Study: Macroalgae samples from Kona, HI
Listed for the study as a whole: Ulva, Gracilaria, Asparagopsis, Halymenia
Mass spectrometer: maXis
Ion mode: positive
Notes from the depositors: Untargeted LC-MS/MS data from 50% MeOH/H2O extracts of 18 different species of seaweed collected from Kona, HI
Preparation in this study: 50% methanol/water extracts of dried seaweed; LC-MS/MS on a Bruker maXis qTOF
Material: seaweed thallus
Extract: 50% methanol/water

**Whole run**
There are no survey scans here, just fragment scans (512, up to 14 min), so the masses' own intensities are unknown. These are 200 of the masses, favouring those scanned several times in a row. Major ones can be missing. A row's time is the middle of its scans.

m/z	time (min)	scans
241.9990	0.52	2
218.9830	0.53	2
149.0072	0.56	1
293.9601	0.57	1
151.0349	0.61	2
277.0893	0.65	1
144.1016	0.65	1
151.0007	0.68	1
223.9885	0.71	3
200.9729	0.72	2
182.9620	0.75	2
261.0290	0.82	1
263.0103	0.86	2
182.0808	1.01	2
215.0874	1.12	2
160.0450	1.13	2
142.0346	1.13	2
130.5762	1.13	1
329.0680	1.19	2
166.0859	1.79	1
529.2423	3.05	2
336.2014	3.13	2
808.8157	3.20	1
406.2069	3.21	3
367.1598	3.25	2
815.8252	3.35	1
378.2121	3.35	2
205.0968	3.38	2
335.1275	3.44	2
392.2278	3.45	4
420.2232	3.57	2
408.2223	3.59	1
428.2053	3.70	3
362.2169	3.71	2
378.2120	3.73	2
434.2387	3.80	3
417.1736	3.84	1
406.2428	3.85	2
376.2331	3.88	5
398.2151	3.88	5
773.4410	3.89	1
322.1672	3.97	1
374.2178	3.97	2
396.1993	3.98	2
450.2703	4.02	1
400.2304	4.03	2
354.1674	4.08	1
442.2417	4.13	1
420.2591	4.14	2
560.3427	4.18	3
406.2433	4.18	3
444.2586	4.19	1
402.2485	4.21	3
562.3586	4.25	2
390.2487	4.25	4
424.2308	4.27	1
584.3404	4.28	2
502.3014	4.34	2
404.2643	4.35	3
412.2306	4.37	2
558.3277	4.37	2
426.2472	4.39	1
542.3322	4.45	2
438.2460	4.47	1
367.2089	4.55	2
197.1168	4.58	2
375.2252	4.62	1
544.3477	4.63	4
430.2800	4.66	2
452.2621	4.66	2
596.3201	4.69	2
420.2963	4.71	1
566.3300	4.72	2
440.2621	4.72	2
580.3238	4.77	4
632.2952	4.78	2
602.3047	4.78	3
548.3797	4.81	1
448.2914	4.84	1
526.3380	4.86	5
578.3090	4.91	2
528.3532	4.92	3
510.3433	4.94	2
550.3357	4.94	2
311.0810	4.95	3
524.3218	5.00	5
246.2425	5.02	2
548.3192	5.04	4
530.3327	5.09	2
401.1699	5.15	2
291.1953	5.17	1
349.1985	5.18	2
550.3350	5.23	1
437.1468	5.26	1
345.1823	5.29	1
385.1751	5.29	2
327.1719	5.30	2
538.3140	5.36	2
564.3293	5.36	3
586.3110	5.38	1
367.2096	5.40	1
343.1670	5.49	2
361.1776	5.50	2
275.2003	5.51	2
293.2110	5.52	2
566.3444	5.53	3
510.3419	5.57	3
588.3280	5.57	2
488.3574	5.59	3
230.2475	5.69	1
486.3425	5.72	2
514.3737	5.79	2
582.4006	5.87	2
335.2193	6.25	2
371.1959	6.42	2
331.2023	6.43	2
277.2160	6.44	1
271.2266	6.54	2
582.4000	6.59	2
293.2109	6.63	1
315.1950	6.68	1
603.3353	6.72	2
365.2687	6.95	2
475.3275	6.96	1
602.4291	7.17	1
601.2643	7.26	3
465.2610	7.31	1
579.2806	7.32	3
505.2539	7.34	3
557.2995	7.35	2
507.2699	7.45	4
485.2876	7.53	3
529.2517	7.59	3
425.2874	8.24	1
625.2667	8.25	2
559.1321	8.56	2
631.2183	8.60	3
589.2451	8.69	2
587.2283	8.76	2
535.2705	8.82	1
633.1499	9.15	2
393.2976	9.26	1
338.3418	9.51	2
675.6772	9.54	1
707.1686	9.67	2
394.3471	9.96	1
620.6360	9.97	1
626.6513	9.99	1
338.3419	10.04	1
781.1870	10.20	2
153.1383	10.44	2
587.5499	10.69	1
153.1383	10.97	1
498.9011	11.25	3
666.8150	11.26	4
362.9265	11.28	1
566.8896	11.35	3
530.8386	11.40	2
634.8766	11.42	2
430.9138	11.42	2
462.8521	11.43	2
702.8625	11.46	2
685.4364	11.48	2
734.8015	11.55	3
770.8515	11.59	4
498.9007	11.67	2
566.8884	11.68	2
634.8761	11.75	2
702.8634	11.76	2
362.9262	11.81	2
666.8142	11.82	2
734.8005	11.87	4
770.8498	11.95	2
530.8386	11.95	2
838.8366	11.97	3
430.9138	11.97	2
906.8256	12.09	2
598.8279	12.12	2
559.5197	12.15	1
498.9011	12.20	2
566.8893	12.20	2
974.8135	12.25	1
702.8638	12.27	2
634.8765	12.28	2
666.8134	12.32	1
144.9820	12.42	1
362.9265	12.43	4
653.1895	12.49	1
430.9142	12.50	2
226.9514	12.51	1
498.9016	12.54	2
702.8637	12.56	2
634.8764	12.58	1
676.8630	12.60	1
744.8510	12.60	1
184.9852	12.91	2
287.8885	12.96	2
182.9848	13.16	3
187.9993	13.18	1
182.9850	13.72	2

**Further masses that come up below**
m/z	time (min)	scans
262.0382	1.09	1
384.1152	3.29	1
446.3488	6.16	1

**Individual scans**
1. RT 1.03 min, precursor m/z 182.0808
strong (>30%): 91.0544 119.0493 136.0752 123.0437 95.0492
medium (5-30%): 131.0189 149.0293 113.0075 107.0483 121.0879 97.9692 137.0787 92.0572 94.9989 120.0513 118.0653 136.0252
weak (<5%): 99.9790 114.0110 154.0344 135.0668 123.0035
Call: Likely Tyrosine, NC(Cc1ccc(O)cc1)C(=O)O (C9H11NO3, [M+H]+). Likely class: Carboxylic acids and derivatives.
Ranked candidates for C9H11NO3 [M+H]+: Tyrosine, NC(Cc1ccc(O)cc1)C(=O)O, p=87% | other, p=13%
Peak assignments: 136.0752 = C8H10NO+ tyrosine immonium | 123.0437 = C7H7O2+ (loss of C2H5NO) | 119.0493 = C8H7O+ (loss of CH5NO2) | 118.0653 = C8H8N+ (loss of CH2O2 + H2O) | 107.0483 = C7H7O+ hydroxybenzyl | 95.0492 = C6H7O+ (piece *c1ccc(O)cc1) | 91.0544 = C7H7+ benzyl/tropylium

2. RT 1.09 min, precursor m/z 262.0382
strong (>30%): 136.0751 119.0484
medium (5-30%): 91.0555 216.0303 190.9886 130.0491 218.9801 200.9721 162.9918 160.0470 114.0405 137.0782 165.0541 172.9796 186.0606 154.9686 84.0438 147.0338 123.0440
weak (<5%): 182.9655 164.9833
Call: Likely tyrosine O-sulfate, NC(Cc1ccc(OS(=O)(=O)O)cc1)C(=O)O (C9H11NO6S, [M+H]+). Likely class: Carboxylic acids and derivatives. A better scan would help confirm this.
Ranked candidates for C9H11NO6S [M+H]+: tyrosine O-sulfate, NC(Cc1ccc(OS(=O)(=O)O)cc1)C(=O)O, p=72% | other, p=28%
Peak assignments: 190.9886 = C5H5NO5S+• | 165.0541 = C9H9O3+ (loss of H3NO3S) | 136.0751 = C8H10NO+ tyrosine immonium | 130.0491 = C5H8NO3+ (loss of C4H4O3S) | 123.0440 = C7H7O2+ (loss of C2H5NO4S) | 119.0484 = C8H7O+ (loss of CH5NO5S) | 84.0438 = C4H6NO+ (loss of C5H6O5S)

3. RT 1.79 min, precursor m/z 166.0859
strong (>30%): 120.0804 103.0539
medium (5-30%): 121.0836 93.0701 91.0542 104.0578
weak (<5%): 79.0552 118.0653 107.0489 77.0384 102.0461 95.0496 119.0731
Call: Putatively Phenylalanine (C9H11NO2, [M+H]+): NC(Cc1ccccc1)C(=O)O. Compound class: Organic acids and derivatives / Carboxylic acids and derivatives.
Peak assignments: 120.0804 = C8H10N+ phenylalanine immonium | 118.0653 = C8H8N+ (loss of CH4O2) | 107.0489 = C7H7O+ (loss of C2H5NO) | 103.0539 = C8H7+ (loss of CH5NO2) | 95.0496 = C6H7O+ (loss of C3H5NO) | 93.0701 = C7H9+ (piece *Cc1ccccc1) | 91.0542 = C7H7+ benzyl/tropylium | 79.0552 = C6H7+ (piece *c1ccccc1)

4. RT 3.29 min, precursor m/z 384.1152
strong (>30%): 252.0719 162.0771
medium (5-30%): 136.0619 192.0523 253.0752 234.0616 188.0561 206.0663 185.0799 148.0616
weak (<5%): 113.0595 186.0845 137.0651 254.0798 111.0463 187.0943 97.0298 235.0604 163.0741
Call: [M+H]+, C14H17N5O8, O=C(O)CC(Nc1ncnc2c1ncn2C1OC(CO)C(O)C1O)C(=O)O, S-N6-succinyladenosine [level 2]. Class: Purine nucleosides.
Peak assignments: 192.0523 = C7H6N5O2+ (loss of C7H12O6) | 162.0771 = C7H8N5+ | 148.0616 = C6H6N5+ | 136.0619 = C5H6N5+ protonated adenine

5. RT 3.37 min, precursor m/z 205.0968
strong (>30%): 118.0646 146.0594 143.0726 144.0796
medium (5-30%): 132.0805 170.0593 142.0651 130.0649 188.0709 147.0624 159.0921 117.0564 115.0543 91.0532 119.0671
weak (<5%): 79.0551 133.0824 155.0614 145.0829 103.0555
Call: C11H12N2O2, seen as [M+H]+. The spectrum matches Tryptophan, NC(Cc1c[nH]c2ccccc12)C(=O)O (MSI level 2). Class: Organoheterocyclic compounds > Indoles and derivatives.
Peak assignments: 188.0709 = C11H10NO2+ (loss of NH3) | 170.0593 = C11H8NO+ (loss of H2O + NH3) | 159.0921 = C10H11N2+ tryptophan immonium | 146.0594 = C9H8NO+ (loss of C2H5NO) | 143.0726 = C10H9N+• | 142.0651 = C10H8N+ (loss of CH5NO2) | 132.0805 = C9H10N+ (piece *Cc1c[nH]c2ccccc12) | 130.0649 = C9H8N+ indolylmethyl (quinolinium) | 118.0646 = C8H8N+ (piece *c1c[nH]c2ccccc12) | 117.0564 = C8H7N+• | 115.0543 = C9H7+ (loss of C2H6N2O2) | 91.0532 = C7H7+ (loss of C4H6N2O2)

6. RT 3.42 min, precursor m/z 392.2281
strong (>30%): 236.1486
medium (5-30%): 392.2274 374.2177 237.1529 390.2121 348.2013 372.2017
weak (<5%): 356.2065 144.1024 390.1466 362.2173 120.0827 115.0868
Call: Best formula C18H33NO8 as [M+H]+; not identified further.
Peak assignments: 392.2274 = C18H34NO8+ precursor | 374.2177 = C18H32NO7+ (loss of H2O) | 356.2065 = C18H30NO6+ (loss of 2 H2O) | 348.2013 = C16H30NO7+ (loss of C2H4O)

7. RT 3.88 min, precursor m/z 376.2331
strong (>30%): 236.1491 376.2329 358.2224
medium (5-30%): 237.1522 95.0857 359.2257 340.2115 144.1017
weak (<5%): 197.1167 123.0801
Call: Tentatively the lipid LDGTS 8:1;O (C18H33NO7, [M+H]+).
Peak assignments: 376.2329 = C18H34NO7+ precursor | 358.2224 = C18H32NO6+ (loss of H2O) | 340.2115 = C18H30NO5+ (loss of 2 H2O) | 144.1017 = C7H14NO2+ | 95.0857 = C7H11+

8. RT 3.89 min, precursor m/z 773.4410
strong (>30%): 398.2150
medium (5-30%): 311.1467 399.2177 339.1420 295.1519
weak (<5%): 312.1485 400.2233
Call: Elutes with scan 7, and the two masses fit one molecule, C18H33NO7, as [M+H]+ there and [2M+Na]+ here. Tentatively the lipid LDGTS 8:1;O (C18H33NO7, [2M+Na]+). Another ion of the same compound would help confirm this.
Peak assignments: 398.2150 = C18H33NNaO7+ | 339.1420 = C15H24NaO7+ | 311.1467 = C14H24NaO6+ | 295.1519 = C14H24NaO5+

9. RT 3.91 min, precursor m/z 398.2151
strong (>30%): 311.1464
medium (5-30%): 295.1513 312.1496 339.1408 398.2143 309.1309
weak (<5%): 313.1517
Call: Appears at about the same time as scan 7, and together they fit one molecule, C18H33NO7, as [M+H]+ there and [M+Na]+ here. Tentatively the lipid LDGTS 8:1;O (C18H33NO7, [M+Na]+). Another ion of the same compound would help confirm this.
Peak assignments: 398.2143 = C18H33NNaO7+ precursor | 339.1408 = C15H24NaO7+ (loss of C3H9N) | 311.1464 = C14H24NaO6+ (loss of C4H9NO) | 309.1309 = C14H22NaO6+ (loss of C4H11NO) | 295.1513 = C14H24NaO5+ (loss of C4H9NO2)

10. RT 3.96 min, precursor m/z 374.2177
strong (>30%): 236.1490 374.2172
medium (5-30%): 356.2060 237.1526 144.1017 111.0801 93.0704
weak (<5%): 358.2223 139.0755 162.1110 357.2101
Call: Tentatively the lipid LDGTS 8:2;O (C18H31NO7, [M+H]+).
Peak assignments: 374.2172 = C18H32NO7+ precursor | 356.2060 = C18H30NO6+ (loss of H2O) | 144.1017 = C7H14NO2+ | 111.0801 = C7H11O+ | 93.0704 = C7H9+

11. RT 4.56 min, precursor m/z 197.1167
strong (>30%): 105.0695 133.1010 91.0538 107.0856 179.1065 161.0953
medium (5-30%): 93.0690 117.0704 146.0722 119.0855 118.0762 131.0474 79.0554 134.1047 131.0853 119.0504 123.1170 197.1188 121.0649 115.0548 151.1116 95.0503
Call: [M+H]+, C11H16O3, CC1(C)CC(O)CC2(C)OC(=O)C=C12, Loliolide [level 2]. (Organoheterocyclic compounds > Benzofurans).
Peak assignments: 197.1188 = C11H17O3+ precursor | 179.1065 = C11H15O2+ (loss of H2O) | 161.0953 = C11H13O+ (loss of 2 H2O) | 151.1116 = C10H15O+ (loss of CH2O2) | 146.0722 = C10H10O+• | 133.1010 = C10H13+ (loss of CH2O2 + H2O) | 131.0853 = C10H11+ | 123.1170 = C9H15+ (loss of C2H2O3) | 121.0649 = C8H9O+ (loss of C3H8O2) | 119.0855 = C9H11+ (loss of C2H6O3) | 117.0704 = C9H9+ | 115.0548 = C9H7+ | 107.0856 = C8H11+ (loss of C3H6O3) | 105.0695 = C8H9+ (loss of C3H8O3) | 93.0690 = C7H9+ (loss of C4H8O3) | 91.0538 = C7H7+ (loss of C4H10O3)

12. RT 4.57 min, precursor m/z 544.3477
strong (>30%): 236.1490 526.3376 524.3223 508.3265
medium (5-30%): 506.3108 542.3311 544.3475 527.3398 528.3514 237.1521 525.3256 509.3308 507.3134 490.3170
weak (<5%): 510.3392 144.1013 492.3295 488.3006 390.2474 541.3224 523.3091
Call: Ion C28H50NO9+, likely [M+H]+ of C28H49NO9; structure open.
Peak assignments: 544.3475 = C28H50NO9+ precursor | 526.3376 = C28H48NO8+ (loss of H2O) | 508.3265 = C28H46NO7+ (loss of 2 H2O) | 490.3170 = C28H44NO6+ (loss of 3 H2O) | 144.1013 = C7H14NO2+

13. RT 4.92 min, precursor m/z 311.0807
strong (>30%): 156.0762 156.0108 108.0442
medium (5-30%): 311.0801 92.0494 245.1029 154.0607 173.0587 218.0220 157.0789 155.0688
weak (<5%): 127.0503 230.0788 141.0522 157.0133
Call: Likely Sulfadimethoxine, COc1cc(NS(=O)(=O)c2ccc(N)cc2)nc(OC)n1 (C12H14N4O4S, [M+H]+). Likely class: Benzene and substituted derivatives.
Ranked candidates for C12H14N4O4S [M+H]+: Sulfadimethoxine, COc1cc(NS(=O)(=O)c2ccc(N)cc2)nc(OC)n1, p=79% | sulphamoprine, COc1cc(OC)nc(NS(=O)(=O)c2ccc(N)cc2)n1, p=9% | Sulfadoxine, COc1ncnc(NS(=O)(=O)c2ccc(N)cc2)c1OC, p=5% | other, p=7%
Peak assignments: 311.0801 = C12H15N4O4S+ precursor | 245.1029 = C12H13N4O2+ (loss of H2O2S) | 218.0220 = C6H8N3O4S+ (piece *S(=O)(=O)Nc1cc(OC)nc(OC)n1) | 156.0762 = C6H10N3O2+ (piece *Nc1cc(OC)nc(OC)n1) | 156.0108 = C6H6NO2S+ (piece *S(=O)(=O)c1ccc(N)cc1) | 154.0607 = C6H8N3O2+ (piece *Nc1cc(OC)nc(OC)n1) | 127.0503 = C5H7N2O2+ (loss of C7H8N2O2S) | 108.0442 = C6H6NO+ | 92.0494 = C6H6N+ (piece *c1ccc(N)cc1)

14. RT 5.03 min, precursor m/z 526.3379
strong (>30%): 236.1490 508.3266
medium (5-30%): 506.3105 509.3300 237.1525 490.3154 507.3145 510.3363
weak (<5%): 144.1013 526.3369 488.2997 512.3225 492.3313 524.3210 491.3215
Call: Tentatively the lipid LDGTS 18:4;O2 (C28H47NO8, [M+H]+).
Peak assignments: 526.3369 = C28H48NO8+ precursor | 508.3266 = C28H46NO7+ (loss of H2O) | 490.3154 = C28H44NO6+ (loss of 2 H2O) | 144.1013 = C7H14NO2+

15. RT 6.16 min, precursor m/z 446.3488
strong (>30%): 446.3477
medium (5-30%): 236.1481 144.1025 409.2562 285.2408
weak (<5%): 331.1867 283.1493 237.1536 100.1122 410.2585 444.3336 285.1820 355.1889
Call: Fragments are those of a lyso-DGTS or lyso-DGTA betaine lipid. Mass fits LDGTS 14:0, C24H47NO6, as [M+H]+.
Peak assignments: 446.3477 = C24H48NO6+ precursor | 144.1025 = C7H14NO2+ | 100.1122 = C6H14N+

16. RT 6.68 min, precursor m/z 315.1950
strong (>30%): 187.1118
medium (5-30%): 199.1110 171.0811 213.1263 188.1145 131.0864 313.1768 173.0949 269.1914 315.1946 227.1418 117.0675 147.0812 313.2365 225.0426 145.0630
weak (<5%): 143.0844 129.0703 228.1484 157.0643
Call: Neutral formula C20H26O3 ([M+H]+); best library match 1,4a-dimethyl-9-oxo-7-propan-2-yl-3,4,10,10a-tetrahydro-2H-phenanthrene-1-carboxylic acid, SMILES c12cc(C(C)C)ccc1C1(C)CCCC(C)(C(=O)O)C1CC2=O. (Lipids and lipid-like molecules / Prenol lipids).
Peak assignments: 315.1946 = C20H27O3+ precursor | 213.1263 = C15H17O+ (loss of C5H10O2) | 199.1110 = C14H15O+ (loss of C6H12O2) | 187.1118 = C13H15O+ (loss of C7H12O2) | 171.0811 = C12H11O+ (loss of C8H16O2) | 157.0643 = C11H9O+ (loss of C9H18O2) | 147.0812 = C10H11O+ (loss of C10H16O2) | 131.0864 = C10H11+ (loss of C10H16O3) | 129.0703 = C10H9+ (loss of C10H18O3)

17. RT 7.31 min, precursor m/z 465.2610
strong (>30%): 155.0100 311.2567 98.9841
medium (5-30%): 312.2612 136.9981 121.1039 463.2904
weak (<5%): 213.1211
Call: Tentatively the lipid LPG 16:1 (C22H43O9P, [M+H-H2O]+).
Peak assignments: 311.2567 = C19H35O3+ (loss of C3H7O5P) | 155.0100 = C3H8O5P+ | 98.9841 = H4O4P+

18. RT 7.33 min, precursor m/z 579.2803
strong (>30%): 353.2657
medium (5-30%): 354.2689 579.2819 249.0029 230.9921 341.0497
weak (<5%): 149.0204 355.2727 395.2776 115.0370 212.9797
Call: Probably SQMG 16:0, C25H48O11S, as [M+Na]+.
Peak assignments: 579.2819 = C25H48NaO11S+ precursor | 353.2657 = C19H38NaO4+ | 341.0497 = C9H18NaO10S+

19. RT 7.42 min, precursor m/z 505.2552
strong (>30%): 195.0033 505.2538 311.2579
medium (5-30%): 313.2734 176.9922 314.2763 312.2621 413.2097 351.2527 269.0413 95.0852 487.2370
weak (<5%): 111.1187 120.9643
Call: Ion C22H43NaO9P+, likely [M+Na]+ of C22H43O9P; structure open. Likely class: Glycerophospholipids.
Peak assignments: 505.2538 = C22H43NaO9P+ precursor | 413.2097 = C21H34O6P+ | 351.2527 = C21H35O4+ | 313.2734 = C19H37O3+ (loss of C3H6NaO6P) | 311.2579 = C19H35O3+ (loss of C3H8NaO6P) | 195.0033 = C3H9NaO6P+ | 176.9922 = C3H7NaO5P+ | 95.0852 = C7H11+

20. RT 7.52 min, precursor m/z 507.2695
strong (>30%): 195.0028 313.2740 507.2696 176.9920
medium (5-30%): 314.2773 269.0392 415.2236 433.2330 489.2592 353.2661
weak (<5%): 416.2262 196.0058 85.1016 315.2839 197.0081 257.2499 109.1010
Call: [M+Na]+ of LPG 16:0, C22H45O9P.
Peak assignments: 507.2696 = C22H45NaO9P+ precursor | 489.2592 = C22H43NaO8P+ (loss of H2O) | 353.2661 = C19H38NaO4+ (loss of C3H7O5P) | 313.2740 = C19H37O3+ (loss of C3H8NaO6P) | 195.0028 = C3H9NaO6P+ | 176.9920 = C3H7NaO5P+

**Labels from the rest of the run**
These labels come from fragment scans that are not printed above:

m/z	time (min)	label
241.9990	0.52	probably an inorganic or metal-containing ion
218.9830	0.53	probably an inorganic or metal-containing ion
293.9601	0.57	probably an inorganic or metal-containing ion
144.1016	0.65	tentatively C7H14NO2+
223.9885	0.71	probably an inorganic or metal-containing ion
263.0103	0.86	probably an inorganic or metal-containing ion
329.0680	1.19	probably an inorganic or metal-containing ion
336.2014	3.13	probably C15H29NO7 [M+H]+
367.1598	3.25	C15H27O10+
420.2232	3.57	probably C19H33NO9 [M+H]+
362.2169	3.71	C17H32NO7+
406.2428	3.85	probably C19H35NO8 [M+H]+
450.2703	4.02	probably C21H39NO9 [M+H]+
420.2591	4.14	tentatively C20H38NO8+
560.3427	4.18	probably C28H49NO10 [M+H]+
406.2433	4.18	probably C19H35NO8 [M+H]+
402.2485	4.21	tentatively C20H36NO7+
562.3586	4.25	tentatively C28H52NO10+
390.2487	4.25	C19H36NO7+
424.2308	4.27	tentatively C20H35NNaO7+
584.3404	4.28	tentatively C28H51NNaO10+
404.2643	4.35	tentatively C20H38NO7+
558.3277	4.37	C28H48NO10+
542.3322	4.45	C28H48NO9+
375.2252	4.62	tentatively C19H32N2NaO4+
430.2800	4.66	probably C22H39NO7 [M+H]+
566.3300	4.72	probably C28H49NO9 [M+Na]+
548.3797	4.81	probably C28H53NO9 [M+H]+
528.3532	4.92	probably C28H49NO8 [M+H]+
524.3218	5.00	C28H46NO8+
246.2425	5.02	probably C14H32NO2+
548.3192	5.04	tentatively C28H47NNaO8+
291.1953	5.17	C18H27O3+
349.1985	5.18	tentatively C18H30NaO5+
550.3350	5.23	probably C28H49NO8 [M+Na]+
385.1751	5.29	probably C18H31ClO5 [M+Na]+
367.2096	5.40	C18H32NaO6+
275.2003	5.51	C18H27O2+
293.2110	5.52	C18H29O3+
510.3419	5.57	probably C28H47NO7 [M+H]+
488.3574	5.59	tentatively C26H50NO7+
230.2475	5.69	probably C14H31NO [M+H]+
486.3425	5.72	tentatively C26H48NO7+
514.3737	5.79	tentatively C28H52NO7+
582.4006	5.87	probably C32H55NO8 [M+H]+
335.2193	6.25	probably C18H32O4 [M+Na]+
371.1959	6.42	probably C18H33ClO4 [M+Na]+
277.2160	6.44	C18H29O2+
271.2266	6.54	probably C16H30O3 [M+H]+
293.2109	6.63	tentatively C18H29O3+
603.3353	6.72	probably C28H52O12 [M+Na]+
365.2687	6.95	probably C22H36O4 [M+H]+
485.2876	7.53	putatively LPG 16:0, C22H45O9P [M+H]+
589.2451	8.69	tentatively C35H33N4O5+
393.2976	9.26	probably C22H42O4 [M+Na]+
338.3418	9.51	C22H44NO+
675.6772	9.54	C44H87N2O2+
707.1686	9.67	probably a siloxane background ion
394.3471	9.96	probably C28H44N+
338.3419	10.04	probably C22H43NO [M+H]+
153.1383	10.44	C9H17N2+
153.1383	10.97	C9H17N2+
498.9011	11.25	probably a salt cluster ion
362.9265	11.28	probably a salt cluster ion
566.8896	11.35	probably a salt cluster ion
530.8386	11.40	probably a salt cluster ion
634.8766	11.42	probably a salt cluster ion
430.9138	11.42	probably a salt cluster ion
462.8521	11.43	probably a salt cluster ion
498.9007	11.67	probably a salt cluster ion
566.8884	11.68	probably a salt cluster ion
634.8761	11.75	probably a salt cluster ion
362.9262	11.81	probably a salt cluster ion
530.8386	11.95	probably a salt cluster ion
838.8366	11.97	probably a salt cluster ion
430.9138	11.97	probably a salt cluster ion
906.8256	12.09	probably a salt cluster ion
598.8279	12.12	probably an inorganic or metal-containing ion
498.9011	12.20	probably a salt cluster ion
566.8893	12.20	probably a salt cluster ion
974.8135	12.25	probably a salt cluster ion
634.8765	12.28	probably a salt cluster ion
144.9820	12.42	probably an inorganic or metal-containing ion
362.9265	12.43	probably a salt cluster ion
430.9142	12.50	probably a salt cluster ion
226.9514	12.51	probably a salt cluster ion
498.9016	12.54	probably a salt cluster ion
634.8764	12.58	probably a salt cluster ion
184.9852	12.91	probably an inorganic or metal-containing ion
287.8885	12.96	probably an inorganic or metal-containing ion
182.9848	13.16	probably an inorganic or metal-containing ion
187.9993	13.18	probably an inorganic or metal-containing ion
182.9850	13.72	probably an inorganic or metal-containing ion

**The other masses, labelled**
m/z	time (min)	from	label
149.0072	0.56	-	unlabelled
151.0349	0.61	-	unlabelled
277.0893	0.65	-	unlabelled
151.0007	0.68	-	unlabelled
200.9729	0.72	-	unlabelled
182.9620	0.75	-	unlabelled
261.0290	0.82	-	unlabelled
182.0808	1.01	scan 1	likely Tyrosine, C9H11NO3 [M+H]+
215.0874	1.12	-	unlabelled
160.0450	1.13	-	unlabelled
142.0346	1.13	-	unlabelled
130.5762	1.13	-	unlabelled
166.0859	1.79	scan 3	putatively Phenylalanine, C9H11NO2 [M+H]+
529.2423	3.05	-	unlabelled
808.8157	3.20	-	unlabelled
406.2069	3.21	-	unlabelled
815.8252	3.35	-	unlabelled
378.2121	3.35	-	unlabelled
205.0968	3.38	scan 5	putatively Tryptophan, C11H12N2O2 [M+H]+
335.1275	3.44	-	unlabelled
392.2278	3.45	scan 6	probably C18H33NO8 [M+H]+
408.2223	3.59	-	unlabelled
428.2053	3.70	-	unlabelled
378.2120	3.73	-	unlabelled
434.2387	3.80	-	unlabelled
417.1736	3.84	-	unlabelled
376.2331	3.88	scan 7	tentatively LDGTS 8:1;O, C18H33NO7 [M+H]+
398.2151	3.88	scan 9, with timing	probably [M+Na]+ of the molecule that gives 376.2331 (tentatively LDGTS 8:1;O)
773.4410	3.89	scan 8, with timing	probably [2M+Na]+ of the molecule that gives 376.2331 (tentatively LDGTS 8:1;O)
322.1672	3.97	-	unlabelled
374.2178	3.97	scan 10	tentatively LDGTS 8:2;O, C18H31NO7 [M+H]+
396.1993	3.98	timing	probably [M+Na]+ of the molecule that gives 374.2178 (tentatively LDGTS 8:2;O)
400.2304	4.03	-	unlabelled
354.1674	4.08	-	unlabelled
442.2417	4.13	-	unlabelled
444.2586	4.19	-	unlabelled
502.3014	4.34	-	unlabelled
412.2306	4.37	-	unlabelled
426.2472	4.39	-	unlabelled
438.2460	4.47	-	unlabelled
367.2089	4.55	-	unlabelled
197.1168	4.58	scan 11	putatively Loliolide, C11H16O3 [M+H]+
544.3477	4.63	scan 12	probably C28H49NO9 [M+H]+
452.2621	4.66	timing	probably [M+Na]+ of the molecule that gives 430.2800 (C22H39NO7)
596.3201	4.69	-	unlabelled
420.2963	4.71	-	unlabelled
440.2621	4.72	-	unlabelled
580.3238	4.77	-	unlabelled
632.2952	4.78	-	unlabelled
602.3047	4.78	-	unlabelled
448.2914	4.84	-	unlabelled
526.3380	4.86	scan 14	tentatively LDGTS 18:4;O2, C28H47NO8 [M+H]+
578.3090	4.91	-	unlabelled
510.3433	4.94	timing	probably [M+H-H2O]+ of the molecule that gives 528.3532 (C28H49NO8)
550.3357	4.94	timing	probably [M+Na]+ of the molecule that gives 528.3532 (C28H49NO8)
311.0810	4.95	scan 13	likely Sulfadimethoxine, C12H14N4O4S [M+H]+, often an added standard
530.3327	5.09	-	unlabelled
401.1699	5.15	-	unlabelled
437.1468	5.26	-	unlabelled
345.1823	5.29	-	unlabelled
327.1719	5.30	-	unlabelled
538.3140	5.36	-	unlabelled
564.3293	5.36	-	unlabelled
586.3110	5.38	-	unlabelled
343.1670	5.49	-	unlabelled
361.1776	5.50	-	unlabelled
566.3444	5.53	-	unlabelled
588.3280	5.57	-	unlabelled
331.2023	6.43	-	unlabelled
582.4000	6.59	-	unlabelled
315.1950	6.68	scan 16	putatively 1,4a-dimethyl-9-oxo-7-propan-2-yl-3,4,10,10a-tetrahydro-2H-phenanthrene-1-carboxylic acid, C20H26O3 [M+H]+
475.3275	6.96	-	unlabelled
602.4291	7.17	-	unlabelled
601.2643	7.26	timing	probably [M+2Na-H]+ of the molecule that gives 579.2806 (likely SQMG 16:0)
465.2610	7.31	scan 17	tentatively LPG 16:1, C22H43O9P [M+H-H2O]+
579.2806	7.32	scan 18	likely SQMG 16:0, C25H48O11S [M+Na]+
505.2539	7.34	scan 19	probably C22H43O9P [M+Na]+
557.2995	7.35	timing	probably [M+H]+ of the molecule that gives 579.2806 (likely SQMG 16:0)
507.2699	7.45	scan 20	LPG 16:0, C22H45O9P [M+Na]+
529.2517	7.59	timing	probably [M+2Na-H]+ of the molecule that gives 485.2876 (putatively LPG 16:0)
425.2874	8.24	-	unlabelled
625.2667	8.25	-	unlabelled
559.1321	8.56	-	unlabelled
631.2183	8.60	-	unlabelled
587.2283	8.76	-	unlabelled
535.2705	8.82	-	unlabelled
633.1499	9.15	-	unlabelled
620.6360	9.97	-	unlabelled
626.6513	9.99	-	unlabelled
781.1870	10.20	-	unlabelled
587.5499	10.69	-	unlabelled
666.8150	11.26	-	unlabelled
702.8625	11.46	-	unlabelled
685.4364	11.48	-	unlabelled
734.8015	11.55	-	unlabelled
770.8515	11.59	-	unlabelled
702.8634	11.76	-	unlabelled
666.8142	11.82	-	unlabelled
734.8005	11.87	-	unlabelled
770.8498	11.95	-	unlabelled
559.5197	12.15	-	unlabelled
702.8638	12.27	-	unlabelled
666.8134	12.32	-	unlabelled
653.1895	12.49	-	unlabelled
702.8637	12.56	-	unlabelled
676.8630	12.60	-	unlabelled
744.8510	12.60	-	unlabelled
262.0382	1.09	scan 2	likely tyrosine O-sulfate, C9H11NO6S [M+H]+
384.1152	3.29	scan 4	putatively S-N6-succinyladenosine, C14H17N5O8 [M+H]+
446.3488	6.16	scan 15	LDGTS 14:0, C24H47NO6 [M+H]+

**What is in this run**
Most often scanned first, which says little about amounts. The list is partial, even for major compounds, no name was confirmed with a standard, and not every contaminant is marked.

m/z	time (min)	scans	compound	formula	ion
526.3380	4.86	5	tentatively LDGTS 18:4;O2	C28H47NO8	[M+H]+
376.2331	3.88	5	tentatively LDGTS 8:1;O	C18H33NO7	[M+H]+
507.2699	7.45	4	LPG 16:0	C22H45O9P	[M+Na]+
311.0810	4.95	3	likely Sulfadimethoxine, often an added standard	C12H14N4O4S	[M+H]+
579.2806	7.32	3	likely SQMG 16:0	C25H48O11S	[M+Na]+
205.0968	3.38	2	putatively Tryptophan	C11H12N2O2	[M+H]+
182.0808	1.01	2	likely Tyrosine	C9H11NO3	[M+H]+
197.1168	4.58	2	putatively Loliolide	C11H16O3	[M+H]+
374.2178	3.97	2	tentatively LDGTS 8:2;O	C18H31NO7	[M+H]+
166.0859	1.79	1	putatively Phenylalanine	C9H11NO2	[M+H]+
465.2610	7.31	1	tentatively LPG 16:1	C22H43O9P	[M+H-H2O]+
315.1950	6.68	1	putatively 1,4a-dimethyl-9-oxo-7-propan-2-yl-3,4,10,10a-tetrahydro-2H-phenanthrene-1-carboxylic acid	C20H26O3	[M+H]+
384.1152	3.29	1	putatively S-N6-succinyladenosine	C14H17N5O8	[M+H]+
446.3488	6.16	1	LDGTS 14:0	C24H47NO6	[M+H]+
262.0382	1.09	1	likely tyrosine O-sulfate	C9H11NO6S	[M+H]+